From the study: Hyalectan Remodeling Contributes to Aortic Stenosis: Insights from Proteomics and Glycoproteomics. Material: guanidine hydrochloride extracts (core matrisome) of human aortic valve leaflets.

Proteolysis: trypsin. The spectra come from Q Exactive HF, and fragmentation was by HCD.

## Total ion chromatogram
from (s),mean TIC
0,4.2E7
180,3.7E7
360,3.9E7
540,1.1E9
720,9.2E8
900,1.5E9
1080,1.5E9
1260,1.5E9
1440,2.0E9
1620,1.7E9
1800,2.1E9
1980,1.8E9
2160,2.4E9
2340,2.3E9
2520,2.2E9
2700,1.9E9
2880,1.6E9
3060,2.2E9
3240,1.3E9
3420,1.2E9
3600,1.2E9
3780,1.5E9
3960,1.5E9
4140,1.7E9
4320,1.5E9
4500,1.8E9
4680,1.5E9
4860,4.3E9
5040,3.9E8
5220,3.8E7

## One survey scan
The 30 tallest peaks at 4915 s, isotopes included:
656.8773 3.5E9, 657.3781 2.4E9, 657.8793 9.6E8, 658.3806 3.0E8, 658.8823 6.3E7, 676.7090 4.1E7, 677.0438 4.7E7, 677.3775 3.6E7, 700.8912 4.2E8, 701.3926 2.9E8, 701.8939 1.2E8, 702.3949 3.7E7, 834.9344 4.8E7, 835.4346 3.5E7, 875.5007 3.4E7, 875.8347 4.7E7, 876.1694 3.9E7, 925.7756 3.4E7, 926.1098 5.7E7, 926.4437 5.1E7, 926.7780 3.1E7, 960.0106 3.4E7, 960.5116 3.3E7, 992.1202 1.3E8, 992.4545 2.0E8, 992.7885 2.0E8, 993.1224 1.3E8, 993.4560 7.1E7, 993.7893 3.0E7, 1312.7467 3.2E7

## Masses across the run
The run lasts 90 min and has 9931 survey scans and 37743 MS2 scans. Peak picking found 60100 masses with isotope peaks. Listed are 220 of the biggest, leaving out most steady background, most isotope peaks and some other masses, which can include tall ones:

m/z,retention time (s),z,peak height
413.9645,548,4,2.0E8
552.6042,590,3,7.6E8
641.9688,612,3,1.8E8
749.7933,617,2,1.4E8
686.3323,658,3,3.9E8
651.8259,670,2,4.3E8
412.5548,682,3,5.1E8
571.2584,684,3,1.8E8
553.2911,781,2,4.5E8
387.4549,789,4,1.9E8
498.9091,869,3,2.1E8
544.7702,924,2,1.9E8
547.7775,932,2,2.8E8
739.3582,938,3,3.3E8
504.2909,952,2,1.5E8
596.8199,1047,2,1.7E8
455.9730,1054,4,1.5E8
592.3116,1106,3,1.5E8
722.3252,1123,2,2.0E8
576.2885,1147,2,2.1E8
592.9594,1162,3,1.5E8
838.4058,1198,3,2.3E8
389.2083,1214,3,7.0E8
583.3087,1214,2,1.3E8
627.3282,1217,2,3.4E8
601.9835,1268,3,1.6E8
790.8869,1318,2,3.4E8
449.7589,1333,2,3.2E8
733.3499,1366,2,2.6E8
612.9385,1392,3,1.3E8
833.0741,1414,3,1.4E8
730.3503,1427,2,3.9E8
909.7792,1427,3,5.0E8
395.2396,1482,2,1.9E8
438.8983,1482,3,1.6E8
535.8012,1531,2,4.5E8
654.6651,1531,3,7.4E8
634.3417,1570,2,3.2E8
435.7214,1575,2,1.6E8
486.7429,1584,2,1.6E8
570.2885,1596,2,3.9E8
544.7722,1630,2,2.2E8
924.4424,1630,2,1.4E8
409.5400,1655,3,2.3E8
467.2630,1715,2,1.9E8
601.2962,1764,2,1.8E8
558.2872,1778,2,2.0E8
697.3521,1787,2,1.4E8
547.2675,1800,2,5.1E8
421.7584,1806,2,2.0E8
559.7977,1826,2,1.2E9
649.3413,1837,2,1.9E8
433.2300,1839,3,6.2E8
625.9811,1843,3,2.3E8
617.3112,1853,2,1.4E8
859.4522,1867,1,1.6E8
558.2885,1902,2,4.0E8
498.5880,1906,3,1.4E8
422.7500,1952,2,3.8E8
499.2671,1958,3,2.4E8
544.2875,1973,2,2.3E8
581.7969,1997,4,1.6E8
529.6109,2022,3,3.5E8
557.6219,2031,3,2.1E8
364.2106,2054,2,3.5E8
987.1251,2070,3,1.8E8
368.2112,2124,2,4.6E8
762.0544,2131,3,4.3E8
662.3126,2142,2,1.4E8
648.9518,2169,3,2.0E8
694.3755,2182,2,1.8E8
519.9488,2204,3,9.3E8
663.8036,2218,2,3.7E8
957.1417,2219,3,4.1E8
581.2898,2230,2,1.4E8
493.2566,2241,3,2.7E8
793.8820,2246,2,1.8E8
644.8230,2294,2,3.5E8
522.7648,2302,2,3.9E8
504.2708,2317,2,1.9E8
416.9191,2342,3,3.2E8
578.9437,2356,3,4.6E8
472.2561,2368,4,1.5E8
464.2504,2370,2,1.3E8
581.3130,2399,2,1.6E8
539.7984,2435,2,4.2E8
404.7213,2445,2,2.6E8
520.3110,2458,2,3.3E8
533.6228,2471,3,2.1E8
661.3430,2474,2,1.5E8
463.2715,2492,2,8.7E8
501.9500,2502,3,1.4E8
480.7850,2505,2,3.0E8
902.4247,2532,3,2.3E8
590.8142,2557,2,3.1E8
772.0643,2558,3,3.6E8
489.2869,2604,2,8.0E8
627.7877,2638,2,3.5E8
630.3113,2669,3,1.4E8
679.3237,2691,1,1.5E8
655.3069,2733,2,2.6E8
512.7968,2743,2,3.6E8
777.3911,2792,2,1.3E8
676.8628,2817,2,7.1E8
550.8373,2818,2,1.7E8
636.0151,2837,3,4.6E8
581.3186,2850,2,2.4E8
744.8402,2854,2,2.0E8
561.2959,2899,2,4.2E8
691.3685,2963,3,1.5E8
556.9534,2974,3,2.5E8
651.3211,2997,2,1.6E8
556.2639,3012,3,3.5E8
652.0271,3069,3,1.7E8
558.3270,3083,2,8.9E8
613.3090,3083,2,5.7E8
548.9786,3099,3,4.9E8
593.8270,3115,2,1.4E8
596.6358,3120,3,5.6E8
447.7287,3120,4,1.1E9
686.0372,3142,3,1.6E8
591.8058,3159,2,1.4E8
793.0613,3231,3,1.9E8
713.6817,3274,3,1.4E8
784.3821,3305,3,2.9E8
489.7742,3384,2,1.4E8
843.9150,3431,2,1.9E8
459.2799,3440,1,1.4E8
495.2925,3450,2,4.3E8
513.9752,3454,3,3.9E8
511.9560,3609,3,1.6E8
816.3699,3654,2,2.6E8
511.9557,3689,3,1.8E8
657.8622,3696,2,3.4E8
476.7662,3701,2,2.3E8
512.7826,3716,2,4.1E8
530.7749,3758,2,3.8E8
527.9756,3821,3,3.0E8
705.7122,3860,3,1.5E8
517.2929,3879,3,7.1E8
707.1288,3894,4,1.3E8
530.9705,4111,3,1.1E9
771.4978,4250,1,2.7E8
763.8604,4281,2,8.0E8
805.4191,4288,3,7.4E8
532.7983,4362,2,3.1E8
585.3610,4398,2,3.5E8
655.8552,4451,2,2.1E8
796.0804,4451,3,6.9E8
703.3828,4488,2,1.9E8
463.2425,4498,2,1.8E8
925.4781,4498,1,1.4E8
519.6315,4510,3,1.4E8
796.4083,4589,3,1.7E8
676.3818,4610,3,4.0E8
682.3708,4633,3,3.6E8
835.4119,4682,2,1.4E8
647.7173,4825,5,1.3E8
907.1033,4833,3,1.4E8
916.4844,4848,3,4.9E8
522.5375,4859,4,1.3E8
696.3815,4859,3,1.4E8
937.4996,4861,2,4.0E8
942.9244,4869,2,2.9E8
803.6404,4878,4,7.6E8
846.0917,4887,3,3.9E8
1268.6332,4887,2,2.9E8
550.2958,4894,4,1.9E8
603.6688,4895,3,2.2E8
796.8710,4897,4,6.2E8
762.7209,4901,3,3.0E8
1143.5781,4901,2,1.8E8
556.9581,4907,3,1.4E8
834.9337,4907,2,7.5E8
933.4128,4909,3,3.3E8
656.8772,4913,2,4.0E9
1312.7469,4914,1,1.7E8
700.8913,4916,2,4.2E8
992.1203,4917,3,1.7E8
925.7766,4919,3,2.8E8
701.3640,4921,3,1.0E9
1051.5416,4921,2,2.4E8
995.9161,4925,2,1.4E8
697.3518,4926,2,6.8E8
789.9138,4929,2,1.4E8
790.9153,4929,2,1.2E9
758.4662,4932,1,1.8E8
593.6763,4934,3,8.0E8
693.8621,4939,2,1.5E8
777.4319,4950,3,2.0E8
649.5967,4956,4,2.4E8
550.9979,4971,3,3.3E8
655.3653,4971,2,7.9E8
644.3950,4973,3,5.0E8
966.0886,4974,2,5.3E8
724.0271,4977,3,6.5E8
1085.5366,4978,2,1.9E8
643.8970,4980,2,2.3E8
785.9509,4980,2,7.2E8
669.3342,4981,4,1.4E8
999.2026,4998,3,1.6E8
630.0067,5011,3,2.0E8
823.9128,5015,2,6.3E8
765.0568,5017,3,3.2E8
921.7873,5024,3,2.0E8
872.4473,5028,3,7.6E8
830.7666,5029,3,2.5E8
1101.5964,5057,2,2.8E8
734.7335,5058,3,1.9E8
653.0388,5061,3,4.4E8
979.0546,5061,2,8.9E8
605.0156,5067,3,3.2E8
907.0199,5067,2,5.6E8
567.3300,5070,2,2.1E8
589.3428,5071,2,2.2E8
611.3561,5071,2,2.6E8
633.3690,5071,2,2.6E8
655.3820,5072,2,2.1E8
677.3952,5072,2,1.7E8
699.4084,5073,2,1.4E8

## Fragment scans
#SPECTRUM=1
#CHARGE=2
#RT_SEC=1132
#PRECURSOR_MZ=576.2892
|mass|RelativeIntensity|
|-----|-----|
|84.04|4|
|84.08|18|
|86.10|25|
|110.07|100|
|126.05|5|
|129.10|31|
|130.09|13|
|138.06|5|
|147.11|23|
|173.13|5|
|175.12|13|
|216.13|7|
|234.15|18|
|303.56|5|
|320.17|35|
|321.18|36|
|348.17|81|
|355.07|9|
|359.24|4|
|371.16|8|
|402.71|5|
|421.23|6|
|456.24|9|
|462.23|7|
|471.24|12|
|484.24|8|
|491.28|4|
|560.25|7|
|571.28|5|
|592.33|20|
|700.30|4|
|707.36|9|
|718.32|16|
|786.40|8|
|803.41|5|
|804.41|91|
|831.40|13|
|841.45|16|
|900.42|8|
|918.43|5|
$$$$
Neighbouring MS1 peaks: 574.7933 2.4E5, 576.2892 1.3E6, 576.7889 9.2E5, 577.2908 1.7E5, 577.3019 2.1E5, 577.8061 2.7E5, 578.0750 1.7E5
Peak annotations: 110.07 imm. H, 804.41 y8, 348.17 b3, 321.18 y3, 320.17 a3, 129.10 y1-18, 86.10 imm. L/I, 147.11 y1, 592.33 y6, 234.15 y2, 84.08 imm. K-17, 718.32 b7, 130.09 y1-17, 831.40 b8, 471.24 y9^2+, 707.36 y7, 371.16 internal PDTG, 484.24 internal PDTGI, 900.42 b9-18, 786.40 y8-18, 462.23 y9-18^2+, 216.13 y2-18, 560.25 b5, 918.43 b9, 402.71 y8^2+, 803.41 a8, 571.28 internal PDTGIS, 700.30 b7-18, 491.28 y5, 84.04 a1
Call: [Gln->pyro-Glu]-QVHPDTGISSK
ID confidence: firm, 99%
Protein: Histone H2B type 1-D (H2BC5, P58876) (or a close relative)

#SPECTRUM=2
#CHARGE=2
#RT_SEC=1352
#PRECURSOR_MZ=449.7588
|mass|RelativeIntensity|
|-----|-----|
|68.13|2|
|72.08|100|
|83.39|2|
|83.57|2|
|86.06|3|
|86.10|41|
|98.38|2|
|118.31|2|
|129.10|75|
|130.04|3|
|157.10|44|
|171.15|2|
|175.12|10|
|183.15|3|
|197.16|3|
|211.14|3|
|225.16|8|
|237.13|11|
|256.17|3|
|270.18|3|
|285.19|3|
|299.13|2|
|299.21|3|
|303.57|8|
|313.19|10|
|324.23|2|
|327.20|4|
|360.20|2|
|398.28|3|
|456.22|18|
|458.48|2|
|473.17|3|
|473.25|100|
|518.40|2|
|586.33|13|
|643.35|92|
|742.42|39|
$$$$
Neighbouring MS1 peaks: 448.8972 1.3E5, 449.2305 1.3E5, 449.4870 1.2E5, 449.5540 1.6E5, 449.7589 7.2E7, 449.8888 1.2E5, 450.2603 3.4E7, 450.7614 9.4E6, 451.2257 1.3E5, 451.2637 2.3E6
Peak annotations: 473.25 y4, 72.08 imm. V, 643.35 y6, 129.10 a2, 157.10 b2, 86.10 imm. L/I, 742.42 y7, 456.22 y4-17, 586.33 y5, 237.13 y4^2+, 175.12 y1, 313.19 b4, 270.18 internal VGL, 285.19 a4, 256.17 b3, 360.20 y3, 299.13 internal P[Oxidation]GQ
Call: GVVGLP[Oxidation]GQR
ID confidence: good, 90%
Protein: Collagen alpha-1(I) chain (COL1A1, P02452)

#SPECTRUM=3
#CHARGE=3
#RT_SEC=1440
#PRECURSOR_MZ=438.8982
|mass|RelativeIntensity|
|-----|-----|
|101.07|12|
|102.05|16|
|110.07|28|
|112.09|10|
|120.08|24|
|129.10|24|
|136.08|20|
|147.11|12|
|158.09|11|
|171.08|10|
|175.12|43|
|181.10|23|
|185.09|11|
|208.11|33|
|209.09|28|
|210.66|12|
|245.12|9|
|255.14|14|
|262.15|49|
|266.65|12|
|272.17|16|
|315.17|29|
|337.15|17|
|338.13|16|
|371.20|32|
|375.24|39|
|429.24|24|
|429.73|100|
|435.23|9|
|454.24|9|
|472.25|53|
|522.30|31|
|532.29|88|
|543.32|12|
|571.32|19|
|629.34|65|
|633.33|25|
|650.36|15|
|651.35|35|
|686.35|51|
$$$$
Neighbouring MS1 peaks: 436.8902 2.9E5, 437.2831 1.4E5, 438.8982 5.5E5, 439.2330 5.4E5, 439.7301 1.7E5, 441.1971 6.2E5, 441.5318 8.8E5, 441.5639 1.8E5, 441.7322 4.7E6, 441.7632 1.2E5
Peak annotations: 532.29 y4, 629.34 y5, 472.25 b4, 686.35 b6, 175.12 y1, 371.20 b3, 315.17 y5^2+, 120.08 b2-17^2+, 136.08 imm. Y, 571.32 b5, 272.17 y2, 255.14 y2-17, 266.65 y4^2+, 158.09 y1-17, 112.09 imm. R-17, 454.24 b4-18, 435.23 y3
Call: RVDTVDPPYPR
ID confidence: firm, 99%
Protein: Vitronectin (VTN, P04004)

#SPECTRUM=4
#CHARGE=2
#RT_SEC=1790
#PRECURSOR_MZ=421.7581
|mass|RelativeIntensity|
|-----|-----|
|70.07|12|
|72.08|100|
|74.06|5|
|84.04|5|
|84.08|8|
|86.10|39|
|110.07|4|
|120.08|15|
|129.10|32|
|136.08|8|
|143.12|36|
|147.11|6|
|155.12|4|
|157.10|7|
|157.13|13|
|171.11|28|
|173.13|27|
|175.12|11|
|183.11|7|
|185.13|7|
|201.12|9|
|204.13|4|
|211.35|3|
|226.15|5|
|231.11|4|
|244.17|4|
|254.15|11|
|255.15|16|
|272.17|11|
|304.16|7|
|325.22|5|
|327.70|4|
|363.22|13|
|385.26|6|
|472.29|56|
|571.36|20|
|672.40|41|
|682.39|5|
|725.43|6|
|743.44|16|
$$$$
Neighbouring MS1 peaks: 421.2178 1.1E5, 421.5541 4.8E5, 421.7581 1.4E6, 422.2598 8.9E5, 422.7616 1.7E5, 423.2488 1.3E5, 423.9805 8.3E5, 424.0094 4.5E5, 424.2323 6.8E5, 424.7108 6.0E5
Peak annotations: 72.08 imm. V, 472.29 y4, 672.40 y6, 86.10 imm. L/I, 143.12 a2, 171.11 b2, 173.13 internal TV-28, 743.44 y7, 255.15 y2-17, 363.22 y7-18^2+, 70.07 imm. P, 272.17 y2, 254.15 b3-18, 175.12 y1, 201.12 internal TV, 183.11 internal TV-18, 725.43 y7-18, 385.26 y3, 74.06 imm. T, 327.70 y6-18^2+, 244.17 a3
Call: VATVSLPR
ID confidence: firm, 99%
Protein: Trypsin (P00761, Sus scrofa), a common contaminant

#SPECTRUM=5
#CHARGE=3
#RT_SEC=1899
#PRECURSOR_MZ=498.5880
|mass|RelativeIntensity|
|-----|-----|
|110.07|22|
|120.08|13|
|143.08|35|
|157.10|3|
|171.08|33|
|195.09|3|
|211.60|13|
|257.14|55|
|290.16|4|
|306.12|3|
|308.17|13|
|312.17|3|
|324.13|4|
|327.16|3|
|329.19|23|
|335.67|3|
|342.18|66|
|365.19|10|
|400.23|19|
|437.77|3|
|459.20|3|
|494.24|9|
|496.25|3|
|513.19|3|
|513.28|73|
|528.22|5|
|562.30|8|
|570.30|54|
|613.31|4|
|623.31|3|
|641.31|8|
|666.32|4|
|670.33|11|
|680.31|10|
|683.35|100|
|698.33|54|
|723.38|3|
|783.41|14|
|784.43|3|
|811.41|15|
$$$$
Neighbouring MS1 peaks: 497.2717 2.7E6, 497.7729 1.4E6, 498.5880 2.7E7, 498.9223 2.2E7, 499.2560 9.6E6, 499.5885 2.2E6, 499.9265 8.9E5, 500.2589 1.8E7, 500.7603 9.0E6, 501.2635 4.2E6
Peak annotations: 683.35 y7, 513.28 y5, 342.18 y7^2+, 257.14 y5^2+, 698.33 b7, 570.30 y6, 143.08 internal P[Oxidation]G-28, 171.08 internal P[Oxidation]G, 329.19 y3, 110.07 imm. H, 400.23 y4, 811.41 b8, 783.41 a8, 120.08 imm. F, 308.17 b3, 670.33 a7, 680.31 b7-18, 365.19 b4, 494.24 b5, 641.31 b6, 666.32 y7-17, 290.16 b3-18, 613.31 a6, 312.17 y3-17, 496.25 y5-17, 195.09 internal HG
Call: GLHGEFGLP[Oxidation]GP[Oxidation]AGPR
ID confidence: good, 90%
Protein: Collagen alpha-2(I) chain (COL1A2, P08123)

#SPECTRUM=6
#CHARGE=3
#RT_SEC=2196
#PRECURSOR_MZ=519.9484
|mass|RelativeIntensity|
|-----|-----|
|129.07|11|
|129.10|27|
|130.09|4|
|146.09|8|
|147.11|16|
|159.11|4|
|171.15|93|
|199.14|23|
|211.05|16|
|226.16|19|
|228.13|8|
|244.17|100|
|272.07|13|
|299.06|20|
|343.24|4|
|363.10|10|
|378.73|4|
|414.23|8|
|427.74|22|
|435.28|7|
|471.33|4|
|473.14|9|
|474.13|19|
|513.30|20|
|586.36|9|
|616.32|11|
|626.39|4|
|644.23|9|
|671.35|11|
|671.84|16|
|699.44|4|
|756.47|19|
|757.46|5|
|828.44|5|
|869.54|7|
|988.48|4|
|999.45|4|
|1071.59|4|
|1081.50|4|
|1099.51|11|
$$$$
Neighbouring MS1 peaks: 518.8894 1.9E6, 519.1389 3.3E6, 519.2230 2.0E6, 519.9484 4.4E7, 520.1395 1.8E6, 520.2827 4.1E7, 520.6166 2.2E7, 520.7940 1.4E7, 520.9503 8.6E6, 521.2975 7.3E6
Peak annotations: 244.17 y2, 171.15 a2, 129.10 y1-18, 199.14 b2, 226.16 y2-18, 756.47 y7, 147.11 y1, 671.84 y12-17^2+, 671.35 y12-18^2+, 616.32 y11^2+, 363.10 internal C[Carbamidomethyl]SD, 586.36 y5, 228.13 internal VQ, 414.23 internal GLDK, 435.28 y8^2+, 869.54 y8, 343.24 y3, 471.33 y4, 1071.59 y10, 130.09 y1-17, 699.44 y6, 378.73 y7^2+
Call: VVQC[Carbamidomethyl]SDLGLDKVPK
ID confidence: firm, 99%
Protein: Decorin (DCN, P07585)

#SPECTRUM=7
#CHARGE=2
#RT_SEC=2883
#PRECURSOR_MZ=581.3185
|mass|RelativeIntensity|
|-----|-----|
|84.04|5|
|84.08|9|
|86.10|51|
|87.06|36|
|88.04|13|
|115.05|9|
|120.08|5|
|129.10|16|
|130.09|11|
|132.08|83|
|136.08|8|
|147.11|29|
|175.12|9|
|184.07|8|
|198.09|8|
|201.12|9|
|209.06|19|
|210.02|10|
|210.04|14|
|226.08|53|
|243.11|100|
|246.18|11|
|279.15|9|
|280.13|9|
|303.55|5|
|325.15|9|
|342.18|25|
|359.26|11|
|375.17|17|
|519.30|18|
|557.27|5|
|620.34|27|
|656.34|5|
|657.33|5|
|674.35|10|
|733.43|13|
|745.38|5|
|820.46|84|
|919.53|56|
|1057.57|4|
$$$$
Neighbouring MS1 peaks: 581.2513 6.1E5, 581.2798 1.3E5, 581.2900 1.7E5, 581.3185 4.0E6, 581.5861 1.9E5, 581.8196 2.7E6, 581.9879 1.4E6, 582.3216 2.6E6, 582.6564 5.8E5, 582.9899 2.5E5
Peak annotations: 243.11 b2, 820.46 y7, 919.53 y8, 226.08 b2-17, 86.10 imm. L/I, 87.06 a1, 147.11 y1, 620.34 y5, 342.18 b3, 519.30 y4, 375.17 internal LTC[Carbamidomethyl], 129.10 y1-18, 733.43 y6, 359.26 y3, 246.18 y2, 130.09 y1-17, 84.08 imm. K-17, 325.15 b3-17, 201.12 internal SL, 84.04 imm. Q-17
Call: NQVSLTC[Carbamidomethyl]LVK
ID confidence: firm, 99%
Protein: Immunoglobulin gamma-1 heavy chain (P0DOX5) (or a close relative)

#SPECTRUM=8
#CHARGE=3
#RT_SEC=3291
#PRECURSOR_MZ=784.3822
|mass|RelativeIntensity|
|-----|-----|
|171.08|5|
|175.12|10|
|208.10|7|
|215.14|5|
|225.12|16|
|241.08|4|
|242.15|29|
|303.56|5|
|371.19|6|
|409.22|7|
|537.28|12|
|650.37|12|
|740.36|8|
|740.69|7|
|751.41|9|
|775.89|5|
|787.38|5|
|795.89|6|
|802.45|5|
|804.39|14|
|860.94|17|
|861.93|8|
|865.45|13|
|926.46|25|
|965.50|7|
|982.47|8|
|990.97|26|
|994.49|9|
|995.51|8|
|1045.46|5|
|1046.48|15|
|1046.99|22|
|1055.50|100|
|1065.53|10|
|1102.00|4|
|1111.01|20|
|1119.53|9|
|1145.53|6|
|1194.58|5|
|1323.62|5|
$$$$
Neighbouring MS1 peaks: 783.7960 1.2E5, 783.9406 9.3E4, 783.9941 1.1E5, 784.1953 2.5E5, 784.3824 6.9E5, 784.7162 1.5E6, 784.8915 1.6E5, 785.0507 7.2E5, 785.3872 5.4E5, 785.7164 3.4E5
Peak annotations: 1055.50 y17^2+, 242.15 b2, 990.97 y16^2+, 926.46 y15^2+, 1046.99 y17-17^2+, 1111.01 y18-17^2+, 860.94 y14^2+, 225.12 b2-17, 1046.48 y17-18^2+, 804.39 y13^2+, 865.45 y7, 650.37 y5, 537.28 y4, 1065.53 y9, 175.12 y1, 751.41 y6, 1119.53 y18^2+, 994.49 y8, 982.47 y16-17^2+, 740.36 y12^2+, 409.22 y3, 371.19 b3, 1194.58 y10, 215.14 internal TL, 1323.62 y11
Call: LQEEMLQREEAENTLQSFR
ID confidence: firm, 99%
Protein: Vimentin (VIM, P08670)

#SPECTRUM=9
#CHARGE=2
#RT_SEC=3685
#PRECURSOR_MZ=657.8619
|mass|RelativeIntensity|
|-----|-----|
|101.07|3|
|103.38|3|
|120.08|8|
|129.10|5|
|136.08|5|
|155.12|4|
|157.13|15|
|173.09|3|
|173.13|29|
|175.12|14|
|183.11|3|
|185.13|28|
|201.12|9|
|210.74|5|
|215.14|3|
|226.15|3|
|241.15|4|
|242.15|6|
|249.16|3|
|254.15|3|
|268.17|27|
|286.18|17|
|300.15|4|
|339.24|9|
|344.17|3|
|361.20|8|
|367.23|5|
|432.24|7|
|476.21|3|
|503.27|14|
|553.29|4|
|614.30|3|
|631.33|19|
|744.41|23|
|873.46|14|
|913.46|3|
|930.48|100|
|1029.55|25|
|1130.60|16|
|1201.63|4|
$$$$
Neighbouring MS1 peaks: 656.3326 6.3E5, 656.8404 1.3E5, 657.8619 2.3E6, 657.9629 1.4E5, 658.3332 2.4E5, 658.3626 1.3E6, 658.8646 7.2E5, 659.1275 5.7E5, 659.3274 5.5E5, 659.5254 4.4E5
Peak annotations: 930.48 y8, 173.13 internal TV-28, 185.13 b2, 268.17 b3-18, 1029.55 y9, 744.41 y6, 631.33 y5, 286.18 b3, 1130.60 y10, 157.13 a2, 873.46 y7, 175.12 y1, 503.27 y4, 201.12 internal TV, 361.20 y2, 432.24 y3, 242.15 internal LQ, 367.23 b4-18, 1201.63 y11, 300.15 internal GEL, 183.11 internal TV-18, 173.09 internal AT, 101.07 imm. Q, 913.46 y8-17, 344.17 y2-17, 614.30 y5-17
Call: LATVGELQAAWR
ID confidence: firm, 99%
Protein: Versican core protein (VCAN, P13611)

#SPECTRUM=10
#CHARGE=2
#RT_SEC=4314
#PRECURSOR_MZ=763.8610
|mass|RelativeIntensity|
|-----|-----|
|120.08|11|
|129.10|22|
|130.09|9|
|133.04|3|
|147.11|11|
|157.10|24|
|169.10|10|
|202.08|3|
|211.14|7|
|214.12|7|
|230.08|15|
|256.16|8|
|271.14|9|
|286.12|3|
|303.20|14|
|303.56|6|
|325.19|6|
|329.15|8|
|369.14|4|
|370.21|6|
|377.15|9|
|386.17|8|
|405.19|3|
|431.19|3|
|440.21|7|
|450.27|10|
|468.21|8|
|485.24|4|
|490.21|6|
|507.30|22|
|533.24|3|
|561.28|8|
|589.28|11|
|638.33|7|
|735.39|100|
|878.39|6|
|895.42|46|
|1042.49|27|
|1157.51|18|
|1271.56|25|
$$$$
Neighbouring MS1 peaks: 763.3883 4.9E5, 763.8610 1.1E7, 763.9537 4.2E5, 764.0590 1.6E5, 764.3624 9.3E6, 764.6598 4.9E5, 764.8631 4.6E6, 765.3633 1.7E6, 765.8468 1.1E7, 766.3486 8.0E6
Peak annotations: 735.39 y7, 895.42 y8, 1042.49 y9, 1271.56 y11, 157.10 b2, 507.30 y5, 129.10 a2, 1157.51 y10, 230.08 internal ND, 303.20 y3, 589.28 internal PMGFGV, 120.08 imm. F, 147.11 y1, 450.27 y4, 271.14 internal GVN, 130.09 y1-17, 377.15 internal NDF, 386.17 internal GVND, 468.21 b5-17, 329.15 internal VND, 256.16 b3, 214.12 internal VN, 638.33 y6, 878.39 y8-17, 370.21 b4, 490.21 internal PMGFG, 485.24 b5, 133.04 imm. C(cam), 286.12 internal PMG, 202.08 internal ND-28
Call: VGVNDFC[Carbamidomethyl]PMGFGVK
ID confidence: firm, 99%
Protein: Biglycan (BGN, P21810)

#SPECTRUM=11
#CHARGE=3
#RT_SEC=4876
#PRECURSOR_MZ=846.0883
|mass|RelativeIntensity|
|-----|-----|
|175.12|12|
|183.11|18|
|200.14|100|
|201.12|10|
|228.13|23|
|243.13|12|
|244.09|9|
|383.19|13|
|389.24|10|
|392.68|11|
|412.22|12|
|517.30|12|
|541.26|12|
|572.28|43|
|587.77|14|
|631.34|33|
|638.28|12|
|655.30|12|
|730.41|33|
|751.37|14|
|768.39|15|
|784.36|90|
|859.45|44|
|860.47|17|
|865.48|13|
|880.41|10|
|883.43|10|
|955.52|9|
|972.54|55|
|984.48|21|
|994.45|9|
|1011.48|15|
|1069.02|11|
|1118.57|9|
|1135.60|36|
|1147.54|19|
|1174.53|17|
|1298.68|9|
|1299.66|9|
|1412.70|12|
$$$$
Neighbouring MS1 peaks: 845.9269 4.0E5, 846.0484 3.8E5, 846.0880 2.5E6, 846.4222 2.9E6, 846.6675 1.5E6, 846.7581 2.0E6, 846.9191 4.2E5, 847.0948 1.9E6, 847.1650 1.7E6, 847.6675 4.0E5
Peak annotations: 200.14 a2, 972.54 y8, 859.45 y7, 1135.60 y9, 730.41 y6, 631.34 y5, 228.13 b2, 183.11 internal TV-18, 768.39 b7, 751.37 b7-17, 655.30 internal PTVNEN, 412.22 internal PTVN, 1412.70 y11, 517.30 y4, 243.13 internal LE, 541.26 internal PTVNE, 389.24 y3, 201.12 internal TV, 1298.68 y10, 1118.57 y9-17, 244.09 internal NE, 955.52 y8-17
Call: NIPTVNENLENYYLEVNQLEK
ID confidence: good, 95%
Protein: Lumican (LUM, P51884)

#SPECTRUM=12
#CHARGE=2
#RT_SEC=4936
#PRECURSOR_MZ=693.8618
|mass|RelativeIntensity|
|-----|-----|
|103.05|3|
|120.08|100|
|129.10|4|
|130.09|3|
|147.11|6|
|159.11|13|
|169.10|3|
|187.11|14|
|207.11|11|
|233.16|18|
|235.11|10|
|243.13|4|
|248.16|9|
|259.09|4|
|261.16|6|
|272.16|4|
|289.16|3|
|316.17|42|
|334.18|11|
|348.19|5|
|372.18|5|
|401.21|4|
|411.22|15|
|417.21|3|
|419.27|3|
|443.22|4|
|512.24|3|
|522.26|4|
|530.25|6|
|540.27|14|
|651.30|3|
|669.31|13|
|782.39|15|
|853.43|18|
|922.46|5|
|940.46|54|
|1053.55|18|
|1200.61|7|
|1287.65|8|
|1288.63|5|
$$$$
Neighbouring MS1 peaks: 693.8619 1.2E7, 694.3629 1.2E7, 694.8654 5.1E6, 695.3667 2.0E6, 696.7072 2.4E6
Peak annotations: 120.08 imm. F, 940.46 y8, 316.17 b3-18, 233.16 internal FL-28, 853.43 y7, 1053.55 y9, 782.39 y6, 411.22 y3, 540.27 y4, 187.11 b2, 669.31 y5, 159.11 a2, 334.18 b3, 207.11 internal SF-28, 235.11 internal SF, 248.16 y2, 1287.65 y11, 1200.61 y10, 261.16 internal FL, 147.11 y1, 372.18 internal LEE, 922.46 y8-18, 348.19 internal SFL, 272.16 internal LSA, 259.09 internal EE, 243.13 internal LE, 129.10 y1-18, 522.26 y4-18, 443.22 internal ALEE, 401.21 internal SALE, 169.10 b2-18, 130.09 y1-17, 651.30 y5-18
Call: VSFLSALEEYTK
ID confidence: firm, 99%
Protein: Apolipoprotein A-I (APOA1, P02647)

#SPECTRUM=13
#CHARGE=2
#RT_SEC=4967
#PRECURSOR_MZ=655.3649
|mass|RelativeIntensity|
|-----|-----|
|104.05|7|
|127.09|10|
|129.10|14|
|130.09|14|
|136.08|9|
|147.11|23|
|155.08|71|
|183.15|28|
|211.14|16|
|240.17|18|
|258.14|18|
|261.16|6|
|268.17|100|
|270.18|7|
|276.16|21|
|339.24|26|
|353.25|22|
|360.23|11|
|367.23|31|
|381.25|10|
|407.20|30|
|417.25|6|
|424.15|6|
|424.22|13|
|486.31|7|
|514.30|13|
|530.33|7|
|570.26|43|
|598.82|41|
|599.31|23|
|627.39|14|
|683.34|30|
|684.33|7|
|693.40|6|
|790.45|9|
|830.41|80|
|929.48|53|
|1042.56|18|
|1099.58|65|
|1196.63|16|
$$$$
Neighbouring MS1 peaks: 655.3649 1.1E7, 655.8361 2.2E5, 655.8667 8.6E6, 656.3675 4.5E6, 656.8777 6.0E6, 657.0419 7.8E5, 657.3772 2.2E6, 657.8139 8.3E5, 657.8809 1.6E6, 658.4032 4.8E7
Peak annotations: 268.17 b3, 830.41 y6, 155.08 internal PG, 1099.58 y9, 929.48 y7, 570.26 y4, 598.82 y10^2+, 367.23 internal PGLV, 683.34 y5, 407.20 y3, 183.15 a2, 147.11 y1, 353.25 a4, 276.16 y2, 1042.56 y8, 240.17 a3, 258.14 y2-18, 1196.63 y10, 211.14 b2, 129.10 y1-18, 130.09 y1-17, 627.39 b6, 424.22 internal FLY, 514.30 internal PGLVF, 360.23 internal LVF, 381.25 b4, 127.09 internal PG-28, 136.08 imm. Y, 104.05 imm. M, 270.18 internal GLV, 261.16 internal FL, 424.15 internal YME, 417.25 internal GLVF
Call: LPGLVFLYMEK
ID confidence: firm, 99%
Protein: Prolargin (PRELP, P51888)

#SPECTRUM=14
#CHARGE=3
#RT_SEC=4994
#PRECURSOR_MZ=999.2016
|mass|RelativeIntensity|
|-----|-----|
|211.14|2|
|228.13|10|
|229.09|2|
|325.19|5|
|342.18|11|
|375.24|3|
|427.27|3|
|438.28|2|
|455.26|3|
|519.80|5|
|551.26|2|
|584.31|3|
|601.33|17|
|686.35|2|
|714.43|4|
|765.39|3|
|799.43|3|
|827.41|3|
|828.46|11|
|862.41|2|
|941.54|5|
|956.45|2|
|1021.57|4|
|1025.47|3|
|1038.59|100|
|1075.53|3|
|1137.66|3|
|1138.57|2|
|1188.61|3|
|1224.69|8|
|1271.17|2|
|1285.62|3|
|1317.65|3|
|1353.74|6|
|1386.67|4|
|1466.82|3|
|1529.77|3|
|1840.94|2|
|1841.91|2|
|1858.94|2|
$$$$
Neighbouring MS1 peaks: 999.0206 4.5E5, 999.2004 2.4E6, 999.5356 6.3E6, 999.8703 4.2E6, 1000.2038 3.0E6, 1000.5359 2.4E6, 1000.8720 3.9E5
Peak annotations: 1038.59 y9, 601.33 y5, 828.46 y7, 342.18 b3, 228.13 b2, 1224.69 y11, 1353.74 y12, 325.19 internal PLN, 519.80 y9^2+, 941.54 y8, 1021.57 y9-17, 1137.66 y10, 455.26 b4, 1529.77 b13, 375.24 y3, 427.27 a4, 1466.82 y13, 584.31 y5-17, 765.39 b13^2+, 1841.91 b16-17, 211.14 internal PL, 229.09 internal NN, 1840.94 b16-18, 1271.17 y22^2+, 1858.94 b16, 686.35 b6-17
Call: LNNLTFLYLDHNALESVPLNLPESLR
ID confidence: good, 90%
Protein: Mimecan (OGN, P20774)

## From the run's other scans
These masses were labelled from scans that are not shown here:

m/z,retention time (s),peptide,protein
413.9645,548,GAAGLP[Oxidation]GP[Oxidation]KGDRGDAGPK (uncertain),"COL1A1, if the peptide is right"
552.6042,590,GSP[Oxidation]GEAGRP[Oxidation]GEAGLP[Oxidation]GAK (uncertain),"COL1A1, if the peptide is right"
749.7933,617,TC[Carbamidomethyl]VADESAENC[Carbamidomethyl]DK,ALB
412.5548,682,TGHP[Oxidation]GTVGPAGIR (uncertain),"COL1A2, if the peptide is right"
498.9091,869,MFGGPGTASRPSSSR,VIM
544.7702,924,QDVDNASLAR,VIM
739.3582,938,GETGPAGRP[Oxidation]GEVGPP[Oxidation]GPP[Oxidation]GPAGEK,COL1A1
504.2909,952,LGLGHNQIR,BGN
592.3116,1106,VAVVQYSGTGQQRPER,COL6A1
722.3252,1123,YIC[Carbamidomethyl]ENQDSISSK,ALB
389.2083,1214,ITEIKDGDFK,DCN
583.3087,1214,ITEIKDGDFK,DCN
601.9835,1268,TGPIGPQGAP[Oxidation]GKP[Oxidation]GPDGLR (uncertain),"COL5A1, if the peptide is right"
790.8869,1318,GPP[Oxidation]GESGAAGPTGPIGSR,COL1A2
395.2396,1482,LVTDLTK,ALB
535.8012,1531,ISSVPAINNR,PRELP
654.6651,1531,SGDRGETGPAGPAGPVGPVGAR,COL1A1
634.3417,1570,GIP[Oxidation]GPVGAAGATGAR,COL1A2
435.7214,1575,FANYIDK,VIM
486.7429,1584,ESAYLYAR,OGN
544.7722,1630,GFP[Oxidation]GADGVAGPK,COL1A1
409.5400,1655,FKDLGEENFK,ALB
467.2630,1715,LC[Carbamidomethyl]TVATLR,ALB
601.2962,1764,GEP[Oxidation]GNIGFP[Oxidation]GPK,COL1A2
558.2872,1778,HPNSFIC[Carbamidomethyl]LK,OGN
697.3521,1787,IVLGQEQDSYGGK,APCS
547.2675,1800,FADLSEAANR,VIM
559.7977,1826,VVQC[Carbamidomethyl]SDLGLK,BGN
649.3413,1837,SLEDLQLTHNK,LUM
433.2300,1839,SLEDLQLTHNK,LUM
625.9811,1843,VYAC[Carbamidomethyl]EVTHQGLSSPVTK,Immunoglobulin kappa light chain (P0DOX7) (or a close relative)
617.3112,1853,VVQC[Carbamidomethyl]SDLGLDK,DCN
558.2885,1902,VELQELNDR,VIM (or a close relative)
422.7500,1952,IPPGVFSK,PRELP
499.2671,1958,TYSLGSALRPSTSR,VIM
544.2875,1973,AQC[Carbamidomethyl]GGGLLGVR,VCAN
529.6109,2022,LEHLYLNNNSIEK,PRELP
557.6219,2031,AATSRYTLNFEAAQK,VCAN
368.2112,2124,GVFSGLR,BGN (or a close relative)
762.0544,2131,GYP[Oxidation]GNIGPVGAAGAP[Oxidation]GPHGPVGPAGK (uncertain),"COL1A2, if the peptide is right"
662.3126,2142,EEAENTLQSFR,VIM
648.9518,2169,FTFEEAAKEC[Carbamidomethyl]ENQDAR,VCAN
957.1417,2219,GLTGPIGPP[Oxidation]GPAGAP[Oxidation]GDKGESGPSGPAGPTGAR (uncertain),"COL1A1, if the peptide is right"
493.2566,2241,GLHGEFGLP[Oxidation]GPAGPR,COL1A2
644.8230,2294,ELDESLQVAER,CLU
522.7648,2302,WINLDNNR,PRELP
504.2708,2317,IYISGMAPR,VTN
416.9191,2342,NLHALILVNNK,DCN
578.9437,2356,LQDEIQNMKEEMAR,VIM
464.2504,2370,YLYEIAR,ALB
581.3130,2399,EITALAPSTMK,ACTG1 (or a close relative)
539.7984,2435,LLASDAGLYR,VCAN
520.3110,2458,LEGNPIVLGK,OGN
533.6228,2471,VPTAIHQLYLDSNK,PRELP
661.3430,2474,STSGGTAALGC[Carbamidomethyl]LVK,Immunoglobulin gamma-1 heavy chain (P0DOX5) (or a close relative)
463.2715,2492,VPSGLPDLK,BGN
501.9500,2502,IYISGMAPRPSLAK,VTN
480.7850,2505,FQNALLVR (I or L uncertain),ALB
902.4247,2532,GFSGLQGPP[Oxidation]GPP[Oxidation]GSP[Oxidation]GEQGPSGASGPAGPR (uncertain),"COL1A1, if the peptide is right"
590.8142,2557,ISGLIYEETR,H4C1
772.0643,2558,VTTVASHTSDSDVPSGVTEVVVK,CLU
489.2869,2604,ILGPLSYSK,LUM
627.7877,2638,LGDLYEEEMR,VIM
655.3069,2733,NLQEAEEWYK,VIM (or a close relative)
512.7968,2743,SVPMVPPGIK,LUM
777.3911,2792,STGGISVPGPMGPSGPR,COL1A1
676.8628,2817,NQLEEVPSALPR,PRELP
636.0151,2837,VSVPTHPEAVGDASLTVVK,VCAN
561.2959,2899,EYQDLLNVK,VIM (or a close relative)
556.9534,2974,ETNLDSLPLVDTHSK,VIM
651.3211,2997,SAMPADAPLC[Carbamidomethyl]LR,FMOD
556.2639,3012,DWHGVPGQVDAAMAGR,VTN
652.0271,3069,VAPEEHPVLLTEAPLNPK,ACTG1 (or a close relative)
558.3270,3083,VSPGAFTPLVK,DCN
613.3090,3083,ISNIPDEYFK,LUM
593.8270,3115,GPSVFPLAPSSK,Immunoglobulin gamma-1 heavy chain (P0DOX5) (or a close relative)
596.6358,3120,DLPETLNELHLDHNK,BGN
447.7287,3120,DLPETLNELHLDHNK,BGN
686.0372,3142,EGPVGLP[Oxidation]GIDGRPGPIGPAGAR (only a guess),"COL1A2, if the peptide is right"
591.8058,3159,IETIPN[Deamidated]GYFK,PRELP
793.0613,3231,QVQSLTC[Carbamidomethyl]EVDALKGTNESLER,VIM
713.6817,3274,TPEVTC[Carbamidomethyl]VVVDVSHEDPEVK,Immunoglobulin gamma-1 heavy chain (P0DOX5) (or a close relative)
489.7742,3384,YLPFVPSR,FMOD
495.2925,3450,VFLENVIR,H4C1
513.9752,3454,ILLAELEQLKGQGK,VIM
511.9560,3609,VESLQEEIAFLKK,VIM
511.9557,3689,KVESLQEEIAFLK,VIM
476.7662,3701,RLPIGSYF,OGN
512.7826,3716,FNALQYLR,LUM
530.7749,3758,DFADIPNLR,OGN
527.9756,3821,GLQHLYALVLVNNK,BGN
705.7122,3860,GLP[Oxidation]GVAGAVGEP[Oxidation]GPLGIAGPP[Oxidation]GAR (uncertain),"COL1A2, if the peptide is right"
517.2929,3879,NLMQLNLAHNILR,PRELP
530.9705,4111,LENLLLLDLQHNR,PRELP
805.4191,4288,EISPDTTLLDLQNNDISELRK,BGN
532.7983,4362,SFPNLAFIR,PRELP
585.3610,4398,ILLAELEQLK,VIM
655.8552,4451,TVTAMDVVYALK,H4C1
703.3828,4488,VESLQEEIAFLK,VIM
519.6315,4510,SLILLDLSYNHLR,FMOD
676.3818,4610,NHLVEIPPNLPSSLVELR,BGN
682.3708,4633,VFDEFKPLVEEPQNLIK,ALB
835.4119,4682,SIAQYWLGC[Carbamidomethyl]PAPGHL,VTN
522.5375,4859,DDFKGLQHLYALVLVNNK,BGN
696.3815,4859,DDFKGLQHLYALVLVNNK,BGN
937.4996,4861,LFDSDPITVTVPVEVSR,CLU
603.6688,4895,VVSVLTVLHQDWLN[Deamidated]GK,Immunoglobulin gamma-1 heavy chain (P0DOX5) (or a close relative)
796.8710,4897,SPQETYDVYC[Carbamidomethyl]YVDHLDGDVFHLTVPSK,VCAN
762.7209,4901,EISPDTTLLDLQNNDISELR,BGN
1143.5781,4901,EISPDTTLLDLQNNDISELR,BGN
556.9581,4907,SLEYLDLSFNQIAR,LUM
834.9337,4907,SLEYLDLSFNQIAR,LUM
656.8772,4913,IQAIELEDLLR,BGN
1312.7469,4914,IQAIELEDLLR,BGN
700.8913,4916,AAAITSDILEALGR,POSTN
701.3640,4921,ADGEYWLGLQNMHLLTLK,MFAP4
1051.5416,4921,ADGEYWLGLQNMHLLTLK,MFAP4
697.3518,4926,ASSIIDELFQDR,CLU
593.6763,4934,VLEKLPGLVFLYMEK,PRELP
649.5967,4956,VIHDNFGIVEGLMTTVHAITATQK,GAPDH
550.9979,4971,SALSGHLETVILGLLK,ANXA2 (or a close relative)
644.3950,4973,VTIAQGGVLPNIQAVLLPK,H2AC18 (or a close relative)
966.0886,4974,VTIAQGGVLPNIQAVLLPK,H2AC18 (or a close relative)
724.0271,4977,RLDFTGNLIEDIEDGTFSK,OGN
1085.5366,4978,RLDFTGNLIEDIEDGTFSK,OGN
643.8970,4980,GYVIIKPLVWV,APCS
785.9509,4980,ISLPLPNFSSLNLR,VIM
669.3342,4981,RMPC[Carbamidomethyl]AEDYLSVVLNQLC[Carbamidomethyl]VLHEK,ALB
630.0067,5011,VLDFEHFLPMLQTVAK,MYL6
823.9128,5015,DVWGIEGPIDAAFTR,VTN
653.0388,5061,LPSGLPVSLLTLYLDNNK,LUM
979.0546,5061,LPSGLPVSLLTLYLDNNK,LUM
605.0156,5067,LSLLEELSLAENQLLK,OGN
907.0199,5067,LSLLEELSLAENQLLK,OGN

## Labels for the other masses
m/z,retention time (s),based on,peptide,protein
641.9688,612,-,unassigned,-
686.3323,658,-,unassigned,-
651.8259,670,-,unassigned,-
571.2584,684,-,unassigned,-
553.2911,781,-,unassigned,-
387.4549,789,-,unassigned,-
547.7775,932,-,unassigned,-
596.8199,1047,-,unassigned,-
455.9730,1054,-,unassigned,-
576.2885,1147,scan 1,[Gln->pyro-Glu]-QVHPDTGISSK,H2BC5 (or a close relative)
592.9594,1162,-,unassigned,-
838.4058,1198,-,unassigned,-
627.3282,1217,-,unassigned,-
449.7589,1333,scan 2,GVVGLP[Oxidation]GQR,COL1A1
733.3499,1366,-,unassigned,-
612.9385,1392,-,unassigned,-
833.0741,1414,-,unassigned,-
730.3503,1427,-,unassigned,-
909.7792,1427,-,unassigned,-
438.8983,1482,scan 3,RVDTVDPPYPR,VTN
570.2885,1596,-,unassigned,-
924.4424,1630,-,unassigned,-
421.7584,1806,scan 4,VATVSLPR,"Trypsin (P00761) of Sus scrofa, a contaminant"
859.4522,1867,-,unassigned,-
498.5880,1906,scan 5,GLHGEFGLP[Oxidation]GP[Oxidation]AGPR,COL1A2
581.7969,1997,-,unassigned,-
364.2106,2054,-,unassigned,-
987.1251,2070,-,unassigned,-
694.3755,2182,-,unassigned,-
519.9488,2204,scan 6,VVQC[Carbamidomethyl]SDLGLDKVPK,DCN
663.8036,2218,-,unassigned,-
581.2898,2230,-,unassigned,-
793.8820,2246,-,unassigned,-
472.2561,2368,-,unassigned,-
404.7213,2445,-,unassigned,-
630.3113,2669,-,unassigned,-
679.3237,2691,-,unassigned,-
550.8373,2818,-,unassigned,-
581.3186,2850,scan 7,NQVSLTC[Carbamidomethyl]LVK,Immunoglobulin gamma-1 heavy chain (P0DOX5) (or a close relative)
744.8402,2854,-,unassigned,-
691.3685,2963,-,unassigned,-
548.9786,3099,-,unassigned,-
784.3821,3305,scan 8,LQEEMLQREEAENTLQSFR,VIM
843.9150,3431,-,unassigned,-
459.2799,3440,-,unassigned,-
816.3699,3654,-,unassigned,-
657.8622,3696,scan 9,LATVGELQAAWR,VCAN
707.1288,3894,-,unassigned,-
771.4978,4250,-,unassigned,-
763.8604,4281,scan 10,VGVNDFC[Carbamidomethyl]PMGFGVK,BGN
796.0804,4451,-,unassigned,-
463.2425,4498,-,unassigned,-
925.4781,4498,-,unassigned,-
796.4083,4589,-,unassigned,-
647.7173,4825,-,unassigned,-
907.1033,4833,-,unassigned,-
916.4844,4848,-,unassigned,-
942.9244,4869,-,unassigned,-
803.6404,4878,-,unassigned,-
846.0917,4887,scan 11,NIPTVNENLENYYLEVNQLEK,LUM
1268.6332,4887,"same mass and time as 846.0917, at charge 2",NIPTVNENLENYYLEVNQLEK,LUM
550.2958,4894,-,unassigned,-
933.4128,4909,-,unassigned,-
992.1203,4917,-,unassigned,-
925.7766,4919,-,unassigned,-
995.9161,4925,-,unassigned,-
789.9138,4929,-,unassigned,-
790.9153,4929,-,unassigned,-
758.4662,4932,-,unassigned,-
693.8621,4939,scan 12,VSFLSALEEYTK,APOA1
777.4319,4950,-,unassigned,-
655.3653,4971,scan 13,LPGLVFLYMEK,PRELP
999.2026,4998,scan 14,LNNLTFLYLDHNALESVPLNLPESLR,OGN
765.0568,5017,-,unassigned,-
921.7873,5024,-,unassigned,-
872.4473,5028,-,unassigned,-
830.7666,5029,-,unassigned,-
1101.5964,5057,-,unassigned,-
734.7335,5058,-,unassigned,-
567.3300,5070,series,"probably a PEG-type polymer or detergent, in a series with steps of C2H4O",-
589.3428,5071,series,"probably a PEG-type polymer or detergent, in a series with steps of C2H4O",-
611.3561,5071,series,"probably a PEG-type polymer or detergent, in a series with steps of C2H4O",-
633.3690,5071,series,"probably a PEG-type polymer or detergent, in a series with steps of C2H4O",-
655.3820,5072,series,"probably a PEG-type polymer or detergent, in a series with steps of C2H4O",-
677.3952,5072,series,"probably a PEG-type polymer or detergent, in a series with steps of C2H4O",-
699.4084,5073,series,"probably a PEG-type polymer or detergent, in a series with steps of C2H4O",-

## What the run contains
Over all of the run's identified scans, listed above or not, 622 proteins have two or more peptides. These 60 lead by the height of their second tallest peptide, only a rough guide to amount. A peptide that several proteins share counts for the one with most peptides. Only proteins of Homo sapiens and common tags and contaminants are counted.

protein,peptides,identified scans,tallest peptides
"Biglycan (BGN, P21810)",52,184,4.0E9 1.2E9 1.1E9
"Decorin (DCN, P07585)",44,130,9.3E8 8.9E8 7.0E8
"Prolargin (PRELP, P51888)",45,211,1.1E9 8.0E8 7.9E8
"Lumican (LUM, P51884)",29,155,8.9E8 8.0E8 7.5E8
"Collagen alpha-1(I) chain (COL1A1, P02452)",46,149,7.6E8 7.4E8 4.1E8
"Histone H2B type 1-D (H2BC5, P58876) (or a close relative)",8,23,6.8E8 6.7E8 2.1E8
"Histone H2A type 2-A (H2AC18, Q6FI13) (or a close relative)",13,30,6.2E8 5.3E8 2.0E8
"Vimentin (VIM, P08670)",85,342,7.2E8 5.1E8 4.6E8
"Versican core protein (VCAN, P13611)",94,205,6.2E8 4.6E8 4.2E8
"Collagen alpha-2(I) chain (COL1A2, P08123)",46,117,5.1E8 4.3E8 3.4E8
"Histone H4 (H4C1, P62805)",14,60,6.7E8 4.3E8 3.1E8
"Clusterin (CLU, P10909)",39,113,6.8E8 4.0E8 3.6E8
"Mimecan (OGN, P20774)",23,74,6.5E8 3.8E8 3.3E8
"Albumin (ALB, P02768)",61,193,3.6E8 3.5E8 3.3E8
"Vitronectin (VTN, P04004)",24,105,6.3E8 3.5E8 1.9E8
Immunoglobulin gamma-1 heavy chain (P0DOX5),27,62,2.4E8 2.2E8 1.5E8
"Actin, cytoplasmic 2 (ACTG1, P63261) (or a close relative)",25,79,2.1E8 1.7E8 1.6E8
"Myosin light polypeptide 6 (MYL6, P60660)",13,26,2.0E8 1.5E8 7.0E7
"Fibromodulin (FMOD, Q06828)",10,39,1.6E8 1.4E8 1.4E8
"Serum amyloid P-component (APCS, P02743)",9,22,2.3E8 1.4E8 9.9E7
Immunoglobulin kappa light chain (P0DOX7) (or a close relative),9,36,2.3E8 1.3E8 5.9E7
"Histone H3.3 (H3-3A, P84243)",7,17,2.8E8 1.2E8 9.1E7
"Tenascin-X (TNXB, P22105)",156,255,1.2E8 1.1E8 8.0E7
"Periostin (POSTN, Q15063)",62,123,4.2E8 1.1E8 8.5E7
"Prelamin-A/C (LMNA, P02545)",57,118,1.1E8 1.1E8 9.9E7
"Collagen alpha-1(VI) chain (COL6A1, P12109)",44,86,1.5E8 1.1E8 9.2E7
"Apolipoprotein A-I (APOA1, P02647)",26,50,1.5E8 1.1E8 9.6E7
"Microfibril-associated glycoprotein 4 (MFAP4, P55083)",13,21,1.0E9 1.1E8 3.7E7
"Hemoglobin subunit beta (HBB, P68871)",15,35,1.3E8 9.4E7 7.9E7
"Trypsin (P00761, Sus scrofa), a common contaminant",6,17,2.0E8 9.2E7 5.7E7
"Annexin A2 (ANXA2, P07355)",29,56,3.3E8 9.0E7 8.0E7
"Apolipoprotein E (APOE, P02649)",30,61,8.5E7 8.0E7 7.5E7
"Dermatopontin (DPT, Q07507)",12,37,8.5E7 8.0E7 7.1E7
"Collagen alpha-3(VI) chain (COL6A3, P12111)",103,170,1.0E8 7.3E7 7.1E7
"Collagen alpha-2(VI) chain (COL6A2, P12110)",30,59,7.1E7 7.0E7 6.1E7
"Asporin (ASPN, Q9BXN1)",19,37,6.7E7 6.6E7 6.4E7
"Immunoglobulin heavy constant gamma 3 (IGHG3, P01860)",9,29,8.1E7 6.3E7 3.8E7
"Alpha-S1-casein (CSN1S1, P02662, Bos taurus), a common contaminant",5,5,9.3E7 6.3E7 9.5E6
"Collagen alpha-1(III) chain (COL3A1, P02461)",34,56,1.0E8 5.8E7 5.5E7
"Target of Nesh-SH3 (ABI3BP, Q7Z7G0)",34,56,5.3E7 5.3E7 4.7E7
"Tropomyosin alpha-1 chain (TPM1, P09493)",27,38,6.8E7 5.3E7 2.5E7
"Galectin-1 (LGALS1, P09382)",9,20,6.5E7 5.3E7 4.6E7
"Fibronectin (FN1, P02751)",72,119,8.9E7 5.1E7 4.9E7
"Immunoglobulin heavy constant gamma 2 (IGHG2, P01859)",5,14,6.6E7 5.0E7 3.3E7
"Transforming growth factor-beta-induced protein ig-h3 (TGFBI, Q15582)",26,41,5.5E7 4.8E7 2.4E7
"Collagen alpha-1(V) chain (COL5A1, P20908)",13,25,1.6E8 4.8E7 4.5E7
"Heat shock protein beta-1 (HSPB1, P04792)",12,26,5.4E7 4.7E7 1.4E7
"Hemoglobin subunit alpha (HBA1, P69905)",7,13,7.5E7 4.7E7 3.2E7
"Immunoglobulin heavy constant alpha 1 (IGHA1, P01876)",10,13,5.3E7 4.2E7 2.5E7
"Apolipoprotein(a) (LPA, P08519)",23,31,4.6E7 4.1E7 3.9E7
Immunoglobulin lambda-1 light chain (P0DOX8) (or a close relative),7,17,5.7E7 4.0E7 2.6E7
"Proteoglycan 4 (PRG4, Q92954)",31,42,6.1E7 3.8E7 1.8E7
"Fibrinogen alpha chain (FGA, P02671)",30,51,4.4E7 3.7E7 3.4E7
"Fibrinogen gamma chain (FGG, P02679)",20,35,5.3E7 3.5E7 3.2E7
"Gelsolin (GSN, P06396)",33,54,4.4E7 3.4E7 3.0E7
"Apolipoprotein C-III (APOC3, P02656)",6,10,3.4E7 3.4E7 2.2E7
"Inter-alpha-trypsin inhibitor heavy chain H1 (ITIH1, P19827)",24,45,4.1E7 3.3E7 3.0E7
"Hyaluronan and proteoglycan link protein 1 (HAPLN1, P10915)",21,39,3.6E7 3.3E7 3.0E7
"Complement C3 (C3, P01024)",84,119,3.7E7 3.2E7 3.2E7
"Histone H1.4 (H1-4, P10412)",7,14,4.2E7 3.2E7 1.4E7